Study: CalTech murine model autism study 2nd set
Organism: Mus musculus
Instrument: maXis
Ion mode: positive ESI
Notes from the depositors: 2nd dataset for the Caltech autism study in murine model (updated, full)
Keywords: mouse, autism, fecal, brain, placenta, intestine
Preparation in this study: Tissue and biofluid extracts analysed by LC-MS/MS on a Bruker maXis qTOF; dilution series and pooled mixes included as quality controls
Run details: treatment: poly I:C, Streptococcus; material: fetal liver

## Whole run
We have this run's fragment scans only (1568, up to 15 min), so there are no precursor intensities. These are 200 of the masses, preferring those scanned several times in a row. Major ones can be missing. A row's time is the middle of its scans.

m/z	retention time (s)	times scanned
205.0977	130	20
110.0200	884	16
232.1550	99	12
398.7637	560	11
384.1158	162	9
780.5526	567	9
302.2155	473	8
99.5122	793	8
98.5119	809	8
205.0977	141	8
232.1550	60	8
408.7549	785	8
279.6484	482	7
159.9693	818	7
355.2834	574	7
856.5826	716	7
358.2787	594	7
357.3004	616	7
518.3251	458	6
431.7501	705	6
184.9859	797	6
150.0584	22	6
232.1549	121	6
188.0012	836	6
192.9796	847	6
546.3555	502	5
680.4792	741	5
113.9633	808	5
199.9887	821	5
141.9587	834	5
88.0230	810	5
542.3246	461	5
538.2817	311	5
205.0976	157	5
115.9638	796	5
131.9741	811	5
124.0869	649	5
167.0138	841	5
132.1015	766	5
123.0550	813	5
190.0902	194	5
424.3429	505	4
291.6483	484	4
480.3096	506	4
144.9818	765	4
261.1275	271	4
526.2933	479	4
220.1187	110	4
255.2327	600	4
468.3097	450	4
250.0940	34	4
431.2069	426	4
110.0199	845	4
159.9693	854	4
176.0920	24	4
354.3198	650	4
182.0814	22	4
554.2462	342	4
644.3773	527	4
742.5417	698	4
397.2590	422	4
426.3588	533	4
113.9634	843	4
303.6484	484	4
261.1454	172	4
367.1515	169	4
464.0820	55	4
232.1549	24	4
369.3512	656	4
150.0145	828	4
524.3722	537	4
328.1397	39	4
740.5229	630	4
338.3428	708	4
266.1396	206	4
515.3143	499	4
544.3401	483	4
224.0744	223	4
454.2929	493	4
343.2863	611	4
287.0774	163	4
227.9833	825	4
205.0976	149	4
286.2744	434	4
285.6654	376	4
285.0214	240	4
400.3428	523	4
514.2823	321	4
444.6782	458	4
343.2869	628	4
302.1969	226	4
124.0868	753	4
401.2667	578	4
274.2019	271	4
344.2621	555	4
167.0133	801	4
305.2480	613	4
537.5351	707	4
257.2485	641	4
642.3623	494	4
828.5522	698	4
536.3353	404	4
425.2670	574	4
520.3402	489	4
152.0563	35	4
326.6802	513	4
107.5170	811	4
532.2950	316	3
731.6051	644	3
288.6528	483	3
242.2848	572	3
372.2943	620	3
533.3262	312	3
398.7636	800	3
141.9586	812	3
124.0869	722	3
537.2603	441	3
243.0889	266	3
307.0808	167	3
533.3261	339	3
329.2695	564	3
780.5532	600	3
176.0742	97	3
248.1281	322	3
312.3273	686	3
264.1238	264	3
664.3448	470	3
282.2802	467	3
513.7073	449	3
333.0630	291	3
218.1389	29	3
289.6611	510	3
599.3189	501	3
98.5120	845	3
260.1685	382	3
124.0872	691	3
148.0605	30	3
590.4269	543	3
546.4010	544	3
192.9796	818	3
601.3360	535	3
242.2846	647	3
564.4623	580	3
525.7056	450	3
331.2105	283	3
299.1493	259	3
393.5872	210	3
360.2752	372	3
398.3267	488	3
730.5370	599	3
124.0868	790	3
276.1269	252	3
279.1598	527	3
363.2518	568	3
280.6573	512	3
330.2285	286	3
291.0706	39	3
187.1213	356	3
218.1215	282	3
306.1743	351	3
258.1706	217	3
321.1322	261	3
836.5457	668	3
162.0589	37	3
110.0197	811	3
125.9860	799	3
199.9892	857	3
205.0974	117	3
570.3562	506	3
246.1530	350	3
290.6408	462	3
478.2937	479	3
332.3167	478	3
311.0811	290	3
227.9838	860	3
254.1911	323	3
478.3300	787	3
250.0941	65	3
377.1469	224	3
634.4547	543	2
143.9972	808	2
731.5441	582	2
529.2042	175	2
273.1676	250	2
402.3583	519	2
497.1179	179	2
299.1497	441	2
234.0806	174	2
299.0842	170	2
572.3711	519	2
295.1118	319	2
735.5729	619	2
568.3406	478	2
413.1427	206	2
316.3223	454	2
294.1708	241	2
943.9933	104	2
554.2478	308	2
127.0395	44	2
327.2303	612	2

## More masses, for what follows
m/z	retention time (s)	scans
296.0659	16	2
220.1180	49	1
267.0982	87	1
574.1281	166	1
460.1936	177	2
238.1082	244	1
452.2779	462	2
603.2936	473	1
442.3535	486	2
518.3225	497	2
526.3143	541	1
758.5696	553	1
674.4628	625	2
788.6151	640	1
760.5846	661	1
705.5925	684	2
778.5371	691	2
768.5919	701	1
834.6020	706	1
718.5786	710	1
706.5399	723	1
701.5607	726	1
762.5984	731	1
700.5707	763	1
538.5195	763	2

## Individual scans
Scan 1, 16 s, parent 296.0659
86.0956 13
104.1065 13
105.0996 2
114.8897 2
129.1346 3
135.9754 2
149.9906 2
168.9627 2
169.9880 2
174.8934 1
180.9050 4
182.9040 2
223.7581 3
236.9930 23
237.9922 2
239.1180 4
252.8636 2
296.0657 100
[M+K]+ of C8H20NO6P, probably Glycero-3-phosphocholine, C[N+](C)(C)CCOP(=O)([O-])OCC(O)CO. Likely class: Glycerophospholipids. This scan alone may not settle the call.
Possible structures for C8H20NO6P [M+K]+ (probability): Glycero-3-phosphocholine, C[N+](C)(C)CCOP(=O)([O-])OCC(O)CO, p=0.89; something else, p=0.11

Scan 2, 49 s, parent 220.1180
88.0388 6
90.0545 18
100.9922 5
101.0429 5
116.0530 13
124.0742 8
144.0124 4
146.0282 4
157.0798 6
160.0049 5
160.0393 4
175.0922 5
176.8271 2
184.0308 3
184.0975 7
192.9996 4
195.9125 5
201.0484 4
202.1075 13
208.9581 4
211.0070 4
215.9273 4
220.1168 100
[M+H]+ of C9H17NO5; a weak lead is pantothenic acid, CC(C)(CO)C(O)C(=O)NCCC(=O)O or something close to it.

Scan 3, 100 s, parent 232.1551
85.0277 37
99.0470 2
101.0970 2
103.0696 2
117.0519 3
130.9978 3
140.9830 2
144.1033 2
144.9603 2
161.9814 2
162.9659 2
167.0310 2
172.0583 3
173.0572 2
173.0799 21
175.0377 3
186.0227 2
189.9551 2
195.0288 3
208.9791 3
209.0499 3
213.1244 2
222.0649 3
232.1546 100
Lipid: CAR 4:0 (C11H21NO4, [M+H]+).

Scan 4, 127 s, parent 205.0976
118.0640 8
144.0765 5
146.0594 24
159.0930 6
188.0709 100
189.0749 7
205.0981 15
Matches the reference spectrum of Tryptophan. Formula C11H12N2O2, ion [M+H]+, structure NC(Cc1c[nH]c2ccccc12)C(=O)O. The spectrum does not separate it from O=C(O)CNCc1c[nH]c2ccccc12. Compound class: Organoheterocyclic compounds / Indoles and derivatives.

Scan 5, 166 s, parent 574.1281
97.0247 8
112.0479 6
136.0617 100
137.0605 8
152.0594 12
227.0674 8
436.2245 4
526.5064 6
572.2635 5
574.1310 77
[M+H]+ of C19H24N7O12P; a weak lead is Nc1ncnc2c1ncn2C1OC(CO)C(O)C1OP(=O)(O)OCC1OC(n2ccc(=O)[nH]c2=O)C(O)C1O or something close to it.

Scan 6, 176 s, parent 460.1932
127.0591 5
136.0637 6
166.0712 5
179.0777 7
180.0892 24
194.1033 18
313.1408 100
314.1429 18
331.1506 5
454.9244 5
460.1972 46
[M+H]+ of C20H25N7O6; best candidate, uncertain: 5-methyltetrahydrofolic acid, CN1c2c(nc(N)[nH]c2=O)NCC1CNc1ccc(C(=O)NC(CCC(=O)O)C(=O)O)cc1. Likely class: Pteridines and derivatives.
Possible structures for C20H25N7O6 [M+H]+ (probability): 5-methyltetrahydrofolic acid, CN1c2c(nc(N)[nH]c2=O)NCC1CNc1ccc(C(=O)NC(CCC(=O)O)C(=O)O)cc1, p=0.66; something else, p=0.34

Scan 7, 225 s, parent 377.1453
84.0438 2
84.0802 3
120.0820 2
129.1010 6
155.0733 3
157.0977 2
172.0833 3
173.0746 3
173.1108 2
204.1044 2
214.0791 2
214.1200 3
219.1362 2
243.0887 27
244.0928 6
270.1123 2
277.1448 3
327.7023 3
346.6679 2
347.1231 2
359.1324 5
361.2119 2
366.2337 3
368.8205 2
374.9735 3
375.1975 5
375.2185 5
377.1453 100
[M+H]+ of C17H20N4O6; best candidate, uncertain: Riboflavin, Cc1cc2nc3c(=O)[nH]c(=O)nc-3n(CC(O)C(O)C(O)CO)c2cc1C. Likely class: Pteridines and derivatives.
Possible structures for C17H20N4O6 [M+H]+ (probability): Riboflavin, Cc1cc2nc3c(=O)[nH]c(=O)nc-3n(CC(O)C(O)C(O)CO)c2cc1C, p=0.56; Cc1ccc2c(nc3c(=O)[nH]c(=O)nc-3n2CC(O)C(O)C(O)CO)c1C, p=0.09; something else, p=0.35

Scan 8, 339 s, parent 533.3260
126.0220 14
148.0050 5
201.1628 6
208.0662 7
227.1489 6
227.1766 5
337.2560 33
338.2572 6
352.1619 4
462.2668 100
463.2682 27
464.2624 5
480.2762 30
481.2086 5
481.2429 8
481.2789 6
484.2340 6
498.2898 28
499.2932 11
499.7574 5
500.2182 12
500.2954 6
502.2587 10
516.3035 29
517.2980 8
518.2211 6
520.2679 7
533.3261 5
[M+NH4]+ of C26H45NO7S. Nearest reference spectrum Taurocholic acid, C1CC2C3C(O)CC4CC(O)CCC4(C)C3CC(O)C2(C)C1C(C)CCC(O)=NCCS(=O)(=O)O; the fit is partial, so an isomer is as likely. Compound class: Lipids and lipid-like molecules > Steroids and steroid derivatives.

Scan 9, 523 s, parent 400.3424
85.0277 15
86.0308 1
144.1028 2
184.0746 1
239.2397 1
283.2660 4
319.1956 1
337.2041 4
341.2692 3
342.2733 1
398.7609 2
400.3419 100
acylcarnitine; CAR 16:0; C23H45NO4; [M+H]+.

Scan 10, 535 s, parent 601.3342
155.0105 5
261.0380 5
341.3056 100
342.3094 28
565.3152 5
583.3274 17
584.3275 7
[M+H]+ of LPI 18:0, C27H53O12P.

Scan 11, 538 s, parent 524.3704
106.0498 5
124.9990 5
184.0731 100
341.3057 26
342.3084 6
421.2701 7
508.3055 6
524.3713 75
Lipid: LPC 18:0 (C26H54NO7P, [M+H]+). The spectrum gives chain length, not branching or attachment site.

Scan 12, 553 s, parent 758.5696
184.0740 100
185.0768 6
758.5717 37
A weak lead: PC 34:2, C42H80NO8P, [M+H]+.

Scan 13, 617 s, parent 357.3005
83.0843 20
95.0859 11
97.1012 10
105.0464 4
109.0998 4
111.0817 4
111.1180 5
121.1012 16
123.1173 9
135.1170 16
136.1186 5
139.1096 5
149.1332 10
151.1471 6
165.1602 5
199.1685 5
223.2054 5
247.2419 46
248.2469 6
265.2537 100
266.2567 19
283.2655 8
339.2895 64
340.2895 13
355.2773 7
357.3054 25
Level 3: C21H40O4 | [M+H]+ | MG 18:1 or isomer. The chain is known only by its carbons and double bonds. Compound class: monoacylglycerol.

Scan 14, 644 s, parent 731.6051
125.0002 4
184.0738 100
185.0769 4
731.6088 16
SM 36:1;O2, C41H83N2O6P, [M+H]+; sphingomyelin by its class-specific fragments.

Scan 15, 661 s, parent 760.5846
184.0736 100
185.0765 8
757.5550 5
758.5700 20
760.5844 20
[M+H]+ of PC 34:1, C42H82NO8P (rule-based lipid annotation). Only the total of carbons and double bonds is known.

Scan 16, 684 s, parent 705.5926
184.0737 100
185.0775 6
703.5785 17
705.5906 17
[M+H]+ of SM 34:0;O2, C39H81N2O6P (rule-based lipid annotation).

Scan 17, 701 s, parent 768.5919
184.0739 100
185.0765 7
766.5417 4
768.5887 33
ether phosphatidylcholine; PC O-36:4; C44H82NO7P; [M+H]+.

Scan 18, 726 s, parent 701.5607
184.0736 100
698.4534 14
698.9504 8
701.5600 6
Fragments are those of a sphingomyelin. Mass fits SM 34:2;O2, C39H77N2O6P, as [M+H]+. Only the total of carbons and double bonds is known.

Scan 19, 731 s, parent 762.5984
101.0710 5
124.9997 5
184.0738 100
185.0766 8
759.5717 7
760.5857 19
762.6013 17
Level 3: PC 34:0 | C42H84NO8P | [M+H]+.

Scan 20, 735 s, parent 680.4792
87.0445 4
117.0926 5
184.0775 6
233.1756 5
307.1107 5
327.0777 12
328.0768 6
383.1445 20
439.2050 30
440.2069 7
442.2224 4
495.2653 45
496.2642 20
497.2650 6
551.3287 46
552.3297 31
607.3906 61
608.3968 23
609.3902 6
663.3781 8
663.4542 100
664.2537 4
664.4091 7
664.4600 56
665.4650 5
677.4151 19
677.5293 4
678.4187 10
[M+NH4]+ of C42H63O4P; probably Tris(2,4-di-tert-butylphenyl)phosphate, CC(C)(C)c1ccc(OP(=O)(Oc2ccc(C(C)(C)C)cc2C(C)(C)C)Oc2ccc(C(C)(C)C)cc2C(C)(C)C)c(C(C)(C)C)c1 or a near isomer. Likely class: Organic phosphoric acids and derivatives.
Possible structures for C42H63O4P [M+NH4]+ (probability): Tris(2,4-di-tert-butylphenyl)phosphate, CC(C)(C)c1ccc(OP(=O)(Oc2ccc(C(C)(C)C)cc2C(C)(C)C)Oc2ccc(C(C)(C)C)cc2C(C)(C)C)c(C(C)(C)C)c1, p=0.39; something else, p=0.61

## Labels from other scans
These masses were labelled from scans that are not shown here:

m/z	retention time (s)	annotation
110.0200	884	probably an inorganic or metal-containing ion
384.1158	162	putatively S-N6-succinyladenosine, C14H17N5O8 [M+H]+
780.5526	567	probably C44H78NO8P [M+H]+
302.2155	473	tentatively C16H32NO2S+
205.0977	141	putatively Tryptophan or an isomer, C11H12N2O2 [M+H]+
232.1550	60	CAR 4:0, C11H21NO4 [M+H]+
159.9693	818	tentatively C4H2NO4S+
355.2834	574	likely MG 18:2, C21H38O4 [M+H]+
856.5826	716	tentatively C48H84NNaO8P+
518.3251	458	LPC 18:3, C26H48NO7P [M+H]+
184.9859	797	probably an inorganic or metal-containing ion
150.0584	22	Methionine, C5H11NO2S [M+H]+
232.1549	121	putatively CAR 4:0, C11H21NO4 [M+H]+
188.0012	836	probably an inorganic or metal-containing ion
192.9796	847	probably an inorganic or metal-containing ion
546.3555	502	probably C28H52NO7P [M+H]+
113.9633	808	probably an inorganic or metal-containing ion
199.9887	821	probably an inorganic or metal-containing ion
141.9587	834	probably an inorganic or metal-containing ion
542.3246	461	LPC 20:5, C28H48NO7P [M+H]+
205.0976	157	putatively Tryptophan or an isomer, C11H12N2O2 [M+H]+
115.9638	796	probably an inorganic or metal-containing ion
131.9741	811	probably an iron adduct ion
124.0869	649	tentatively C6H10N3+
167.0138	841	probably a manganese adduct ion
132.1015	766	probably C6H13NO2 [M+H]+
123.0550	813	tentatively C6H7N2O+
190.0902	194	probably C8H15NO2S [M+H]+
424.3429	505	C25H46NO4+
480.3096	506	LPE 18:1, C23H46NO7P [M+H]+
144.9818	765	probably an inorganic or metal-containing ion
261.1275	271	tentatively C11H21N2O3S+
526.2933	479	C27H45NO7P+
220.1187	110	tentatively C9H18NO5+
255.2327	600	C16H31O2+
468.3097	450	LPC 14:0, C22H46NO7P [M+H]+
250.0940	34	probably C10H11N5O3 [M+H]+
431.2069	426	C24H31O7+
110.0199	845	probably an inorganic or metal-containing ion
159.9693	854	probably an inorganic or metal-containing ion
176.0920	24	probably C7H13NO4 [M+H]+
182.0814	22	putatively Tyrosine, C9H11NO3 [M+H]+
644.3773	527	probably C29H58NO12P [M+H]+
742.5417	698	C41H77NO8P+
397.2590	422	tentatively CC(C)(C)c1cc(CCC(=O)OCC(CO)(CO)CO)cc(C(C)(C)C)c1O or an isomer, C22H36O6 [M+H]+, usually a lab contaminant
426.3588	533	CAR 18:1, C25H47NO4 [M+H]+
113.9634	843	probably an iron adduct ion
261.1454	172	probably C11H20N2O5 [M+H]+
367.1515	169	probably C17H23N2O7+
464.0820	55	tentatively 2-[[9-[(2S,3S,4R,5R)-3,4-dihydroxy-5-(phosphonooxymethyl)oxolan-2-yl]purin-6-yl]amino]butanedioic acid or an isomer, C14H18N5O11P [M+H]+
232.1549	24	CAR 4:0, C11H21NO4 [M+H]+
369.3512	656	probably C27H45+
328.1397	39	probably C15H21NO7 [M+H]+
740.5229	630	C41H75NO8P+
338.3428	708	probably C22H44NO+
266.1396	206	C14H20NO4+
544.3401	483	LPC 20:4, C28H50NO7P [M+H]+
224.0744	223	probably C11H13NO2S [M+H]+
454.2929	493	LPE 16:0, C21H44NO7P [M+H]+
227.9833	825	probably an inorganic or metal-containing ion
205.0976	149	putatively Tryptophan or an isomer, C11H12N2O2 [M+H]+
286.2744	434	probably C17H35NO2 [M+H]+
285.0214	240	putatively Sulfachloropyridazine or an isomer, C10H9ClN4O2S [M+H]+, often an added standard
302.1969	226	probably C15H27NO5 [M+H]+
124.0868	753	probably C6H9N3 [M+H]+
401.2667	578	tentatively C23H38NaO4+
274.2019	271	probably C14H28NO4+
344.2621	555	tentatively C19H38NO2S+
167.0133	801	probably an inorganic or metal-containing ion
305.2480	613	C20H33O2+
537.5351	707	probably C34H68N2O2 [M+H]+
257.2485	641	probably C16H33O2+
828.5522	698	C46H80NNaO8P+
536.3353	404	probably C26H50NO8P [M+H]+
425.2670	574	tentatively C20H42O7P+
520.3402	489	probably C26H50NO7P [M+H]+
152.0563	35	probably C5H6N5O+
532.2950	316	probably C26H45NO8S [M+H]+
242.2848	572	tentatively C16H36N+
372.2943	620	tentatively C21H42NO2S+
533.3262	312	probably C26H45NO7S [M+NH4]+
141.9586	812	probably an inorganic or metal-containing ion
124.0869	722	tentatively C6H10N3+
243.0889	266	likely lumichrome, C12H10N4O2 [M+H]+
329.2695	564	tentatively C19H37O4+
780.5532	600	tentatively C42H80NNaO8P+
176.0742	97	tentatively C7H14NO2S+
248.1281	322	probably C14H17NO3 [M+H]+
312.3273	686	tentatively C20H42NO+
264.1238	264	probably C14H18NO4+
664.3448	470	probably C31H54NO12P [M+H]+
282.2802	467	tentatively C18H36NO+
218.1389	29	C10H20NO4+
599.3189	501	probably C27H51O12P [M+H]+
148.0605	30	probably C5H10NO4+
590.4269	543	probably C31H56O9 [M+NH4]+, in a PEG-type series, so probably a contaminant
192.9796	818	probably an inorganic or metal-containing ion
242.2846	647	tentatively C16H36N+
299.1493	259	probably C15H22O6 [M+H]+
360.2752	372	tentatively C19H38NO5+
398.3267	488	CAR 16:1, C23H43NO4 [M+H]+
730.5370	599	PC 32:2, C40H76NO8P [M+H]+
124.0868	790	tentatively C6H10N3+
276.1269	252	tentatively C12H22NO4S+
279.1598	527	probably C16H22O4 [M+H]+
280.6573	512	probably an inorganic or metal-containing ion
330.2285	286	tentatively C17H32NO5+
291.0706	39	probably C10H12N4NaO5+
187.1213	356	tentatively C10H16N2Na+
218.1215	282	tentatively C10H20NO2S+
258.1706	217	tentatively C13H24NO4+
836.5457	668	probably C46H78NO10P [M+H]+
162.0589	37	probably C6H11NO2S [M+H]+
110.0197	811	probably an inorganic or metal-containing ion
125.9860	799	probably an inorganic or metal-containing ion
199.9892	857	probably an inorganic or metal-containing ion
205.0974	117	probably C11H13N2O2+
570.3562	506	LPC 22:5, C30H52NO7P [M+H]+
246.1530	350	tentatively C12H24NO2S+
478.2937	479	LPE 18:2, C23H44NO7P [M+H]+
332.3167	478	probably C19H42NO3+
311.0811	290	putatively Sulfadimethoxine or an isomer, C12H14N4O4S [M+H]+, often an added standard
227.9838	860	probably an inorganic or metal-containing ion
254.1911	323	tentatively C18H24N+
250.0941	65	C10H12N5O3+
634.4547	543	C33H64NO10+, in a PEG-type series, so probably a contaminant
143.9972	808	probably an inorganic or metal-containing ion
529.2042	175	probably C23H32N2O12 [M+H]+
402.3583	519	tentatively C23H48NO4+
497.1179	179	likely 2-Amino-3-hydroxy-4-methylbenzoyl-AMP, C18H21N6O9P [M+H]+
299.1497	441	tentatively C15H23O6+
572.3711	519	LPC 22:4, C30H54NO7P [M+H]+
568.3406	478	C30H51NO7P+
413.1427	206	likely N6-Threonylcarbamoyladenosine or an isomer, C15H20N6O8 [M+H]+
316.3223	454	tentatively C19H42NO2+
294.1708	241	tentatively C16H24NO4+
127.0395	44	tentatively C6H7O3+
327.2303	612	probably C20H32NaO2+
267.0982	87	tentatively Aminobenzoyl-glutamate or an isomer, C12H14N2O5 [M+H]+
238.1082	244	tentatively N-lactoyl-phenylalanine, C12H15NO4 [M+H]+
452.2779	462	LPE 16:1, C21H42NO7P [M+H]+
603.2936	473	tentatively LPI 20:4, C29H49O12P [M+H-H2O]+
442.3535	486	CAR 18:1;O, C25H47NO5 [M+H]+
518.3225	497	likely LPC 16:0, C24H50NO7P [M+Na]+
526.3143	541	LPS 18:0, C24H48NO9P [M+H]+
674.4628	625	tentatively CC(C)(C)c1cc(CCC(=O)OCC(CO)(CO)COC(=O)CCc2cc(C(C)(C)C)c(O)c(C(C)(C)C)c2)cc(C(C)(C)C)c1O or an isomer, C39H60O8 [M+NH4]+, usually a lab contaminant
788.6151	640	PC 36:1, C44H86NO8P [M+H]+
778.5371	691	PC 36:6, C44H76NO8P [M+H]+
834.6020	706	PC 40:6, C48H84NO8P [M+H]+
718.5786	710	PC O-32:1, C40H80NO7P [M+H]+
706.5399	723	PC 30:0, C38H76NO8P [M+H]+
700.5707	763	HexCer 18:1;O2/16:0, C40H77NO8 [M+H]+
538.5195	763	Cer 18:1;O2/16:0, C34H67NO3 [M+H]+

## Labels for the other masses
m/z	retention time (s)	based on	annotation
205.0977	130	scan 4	putatively Tryptophan or an isomer, C11H12N2O2 [M+H]+
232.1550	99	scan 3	CAR 4:0, C11H21NO4 [M+H]+
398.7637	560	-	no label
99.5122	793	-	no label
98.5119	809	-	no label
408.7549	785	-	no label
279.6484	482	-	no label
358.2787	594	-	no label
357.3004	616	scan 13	tentatively MG 18:1 or an isomer, C21H40O4 [M+H]+
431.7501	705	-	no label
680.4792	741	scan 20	likely Tris(2,4-di-tert-butylphenyl)phosphate or an isomer, C42H63O4P [M+NH4]+, usually a lab contaminant
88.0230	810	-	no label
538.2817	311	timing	probably [M+Na]+ of the molecule that gives 533.3262 (C26H45NO7S)
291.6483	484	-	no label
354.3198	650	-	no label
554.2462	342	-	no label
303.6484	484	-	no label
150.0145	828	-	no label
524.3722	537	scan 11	LPC 18:0, C26H54NO7P [M+H]+
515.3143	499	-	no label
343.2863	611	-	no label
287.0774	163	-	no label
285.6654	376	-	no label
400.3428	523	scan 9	CAR 16:0, C23H45NO4 [M+H]+
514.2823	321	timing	probably [M+H-H2O]+ of the molecule that gives 532.2950 (C26H45NO8S)
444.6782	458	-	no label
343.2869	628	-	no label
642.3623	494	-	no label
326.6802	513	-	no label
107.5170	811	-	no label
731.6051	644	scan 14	SM 36:1;O2, C41H83N2O6P [M+H]+
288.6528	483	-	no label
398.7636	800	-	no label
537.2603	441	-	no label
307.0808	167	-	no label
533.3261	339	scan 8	tentatively Taurocholic acid or an isomer, C26H45NO7S [M+NH4]+
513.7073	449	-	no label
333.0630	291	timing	probably [M+Na]+ of the molecule that gives 311.0811 (putatively Sulfadimethoxine or an isomer), often an added standard
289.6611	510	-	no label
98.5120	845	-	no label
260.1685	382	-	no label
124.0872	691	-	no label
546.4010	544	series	likely an ethoxylated polymer, one of a series 44.026 Da apart in neutral mass
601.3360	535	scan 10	LPI 18:0, C27H53O12P [M+H]+
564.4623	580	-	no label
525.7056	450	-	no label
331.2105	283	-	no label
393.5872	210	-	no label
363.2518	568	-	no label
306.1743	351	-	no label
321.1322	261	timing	probably [M+Na]+ of the molecule that gives 299.1493 (C15H22O6)
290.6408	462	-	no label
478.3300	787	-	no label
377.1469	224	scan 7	tentatively Riboflavin, C17H20N4O6 [M+H]+
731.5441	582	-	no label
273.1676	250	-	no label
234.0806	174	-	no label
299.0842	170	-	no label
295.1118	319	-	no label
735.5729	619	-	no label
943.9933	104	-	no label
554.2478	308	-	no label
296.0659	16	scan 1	likely Glycero-3-phosphocholine, C8H20NO6P [M+K]+
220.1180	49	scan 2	tentatively pantothenic acid or an isomer, C9H17NO5 [M+H]+
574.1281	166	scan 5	tentatively Nc1ncnc2c1ncn2C1OC(CO)C(O)C1OP(=O)(O)OCC1OC(n2ccc(=O)[nH]c2=O)C(O)C1O or an isomer, C19H24N7O12P [M+H]+
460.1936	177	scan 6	tentatively 5-methyltetrahydrofolic acid, C20H25N7O6 [M+H]+
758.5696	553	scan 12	tentatively PC 34:2, C42H80NO8P [M+H]+
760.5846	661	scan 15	PC 34:1, C42H82NO8P [M+H]+
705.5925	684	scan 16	SM 34:0;O2, C39H81N2O6P [M+H]+
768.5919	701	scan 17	PC O-36:4, C44H82NO7P [M+H]+
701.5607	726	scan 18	SM 34:2;O2, C39H77N2O6P [M+H]+
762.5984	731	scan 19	PC 34:0, C42H84NO8P [M+H]+

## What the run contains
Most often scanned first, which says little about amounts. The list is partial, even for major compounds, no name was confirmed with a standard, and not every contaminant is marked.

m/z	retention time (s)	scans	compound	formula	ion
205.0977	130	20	putatively Tryptophan or an isomer	C11H12N2O2	[M+H]+
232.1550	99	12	CAR 4:0	C11H21NO4	[M+H]+
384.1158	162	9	putatively S-N6-succinyladenosine	C14H17N5O8	[M+H]+
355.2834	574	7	likely MG 18:2	C21H38O4	[M+H]+
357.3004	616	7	tentatively MG 18:1 or an isomer	C21H40O4	[M+H]+
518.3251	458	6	LPC 18:3	C26H48NO7P	[M+H]+
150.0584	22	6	Methionine	C5H11NO2S	[M+H]+
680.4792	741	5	likely Tris(2,4-di-tert-butylphenyl)phosphate or an isomer, usually a lab contaminant	C42H63O4P	[M+NH4]+
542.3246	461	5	LPC 20:5	C28H48NO7P	[M+H]+
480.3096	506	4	LPE 18:1	C23H46NO7P	[M+H]+
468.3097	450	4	LPC 14:0	C22H46NO7P	[M+H]+
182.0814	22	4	putatively Tyrosine	C9H11NO3	[M+H]+
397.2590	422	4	tentatively CC(C)(C)c1cc(CCC(=O)OCC(CO)(CO)CO)cc(C(C)(C)C)c1O or an isomer, usually a lab contaminant	C22H36O6	[M+H]+
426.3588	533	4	CAR 18:1	C25H47NO4	[M+H]+
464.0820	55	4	tentatively 2-[[9-[(2S,3S,4R,5R)-3,4-dihydroxy-5-(phosphonooxymethyl)oxolan-2-yl]purin-6-yl]amino]butanedioic acid or an isomer	C14H18N5O11P	[M+H]+
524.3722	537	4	LPC 18:0	C26H54NO7P	[M+H]+
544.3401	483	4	LPC 20:4	C28H50NO7P	[M+H]+
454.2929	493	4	LPE 16:0	C21H44NO7P	[M+H]+
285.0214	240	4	putatively Sulfachloropyridazine or an isomer, often an added standard	C10H9ClN4O2S	[M+H]+
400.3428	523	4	CAR 16:0	C23H45NO4	[M+H]+
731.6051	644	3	SM 36:1;O2	C41H83N2O6P	[M+H]+
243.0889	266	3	likely lumichrome	C12H10N4O2	[M+H]+
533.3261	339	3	tentatively Taurocholic acid or an isomer	C26H45NO7S	[M+NH4]+
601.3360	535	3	LPI 18:0	C27H53O12P	[M+H]+
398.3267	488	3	CAR 16:1	C23H43NO4	[M+H]+
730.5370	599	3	PC 32:2	C40H76NO8P	[M+H]+
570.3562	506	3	LPC 22:5	C30H52NO7P	[M+H]+
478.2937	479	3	LPE 18:2	C23H44NO7P	[M+H]+
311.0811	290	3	putatively Sulfadimethoxine or an isomer, often an added standard	C12H14N4O4S	[M+H]+
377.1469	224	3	tentatively Riboflavin	C17H20N4O6	[M+H]+
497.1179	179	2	likely 2-Amino-3-hydroxy-4-methylbenzoyl-AMP	C18H21N6O9P	[M+H]+
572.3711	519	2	LPC 22:4	C30H54NO7P	[M+H]+
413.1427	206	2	likely N6-Threonylcarbamoyladenosine or an isomer	C15H20N6O8	[M+H]+
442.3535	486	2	CAR 18:1;O	C25H47NO5	[M+H]+
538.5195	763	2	Cer 18:1;O2/16:0	C34H67NO3	[M+H]+
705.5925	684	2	SM 34:0;O2	C39H81N2O6P	[M+H]+
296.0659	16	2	likely Glycero-3-phosphocholine	C8H20NO6P	[M+K]+
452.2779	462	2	LPE 16:1	C21H42NO7P	[M+H]+
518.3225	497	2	likely LPC 16:0	C24H50NO7P	[M+Na]+
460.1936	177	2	tentatively 5-methyltetrahydrofolic acid	C20H25N7O6	[M+H]+
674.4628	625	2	tentatively CC(C)(C)c1cc(CCC(=O)OCC(CO)(CO)COC(=O)CCc2cc(C(C)(C)C)c(O)c(C(C)(C)C)c2)cc(C(C)(C)C)c1O or an isomer, usually a lab contaminant	C39H60O8	[M+NH4]+
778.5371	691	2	PC 36:6	C44H76NO8P	[M+H]+
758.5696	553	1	tentatively PC 34:2	C42H80NO8P	[M+H]+
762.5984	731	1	PC 34:0	C42H84NO8P	[M+H]+
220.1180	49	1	tentatively pantothenic acid or an isomer	C9H17NO5	[M+H]+
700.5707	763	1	HexCer 18:1;O2/16:0	C40H77NO8	[M+H]+
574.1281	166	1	tentatively Nc1ncnc2c1ncn2C1OC(CO)C(O)C1OP(=O)(O)OCC1OC(n2ccc(=O)[nH]c2=O)C(O)C1O or an isomer	C19H24N7O12P	[M+H]+
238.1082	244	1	tentatively N-lactoyl-phenylalanine	C12H15NO4	[M+H]+
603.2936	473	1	tentatively LPI 20:4	C29H49O12P	[M+H-H2O]+
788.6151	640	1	PC 36:1	C44H86NO8P	[M+H]+
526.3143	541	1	LPS 18:0	C24H48NO9P	[M+H]+
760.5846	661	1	PC 34:1	C42H82NO8P	[M+H]+
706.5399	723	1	PC 30:0	C38H76NO8P	[M+H]+
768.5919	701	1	PC O-36:4	C44H82NO7P	[M+H]+
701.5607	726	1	SM 34:2;O2	C39H77N2O6P	[M+H]+
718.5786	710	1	PC O-32:1	C40H80NO7P	[M+H]+
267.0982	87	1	tentatively Aminobenzoyl-glutamate or an isomer	C12H14N2O5	[M+H]+
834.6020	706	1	PC 40:6	C48H84NO8P	[M+H]+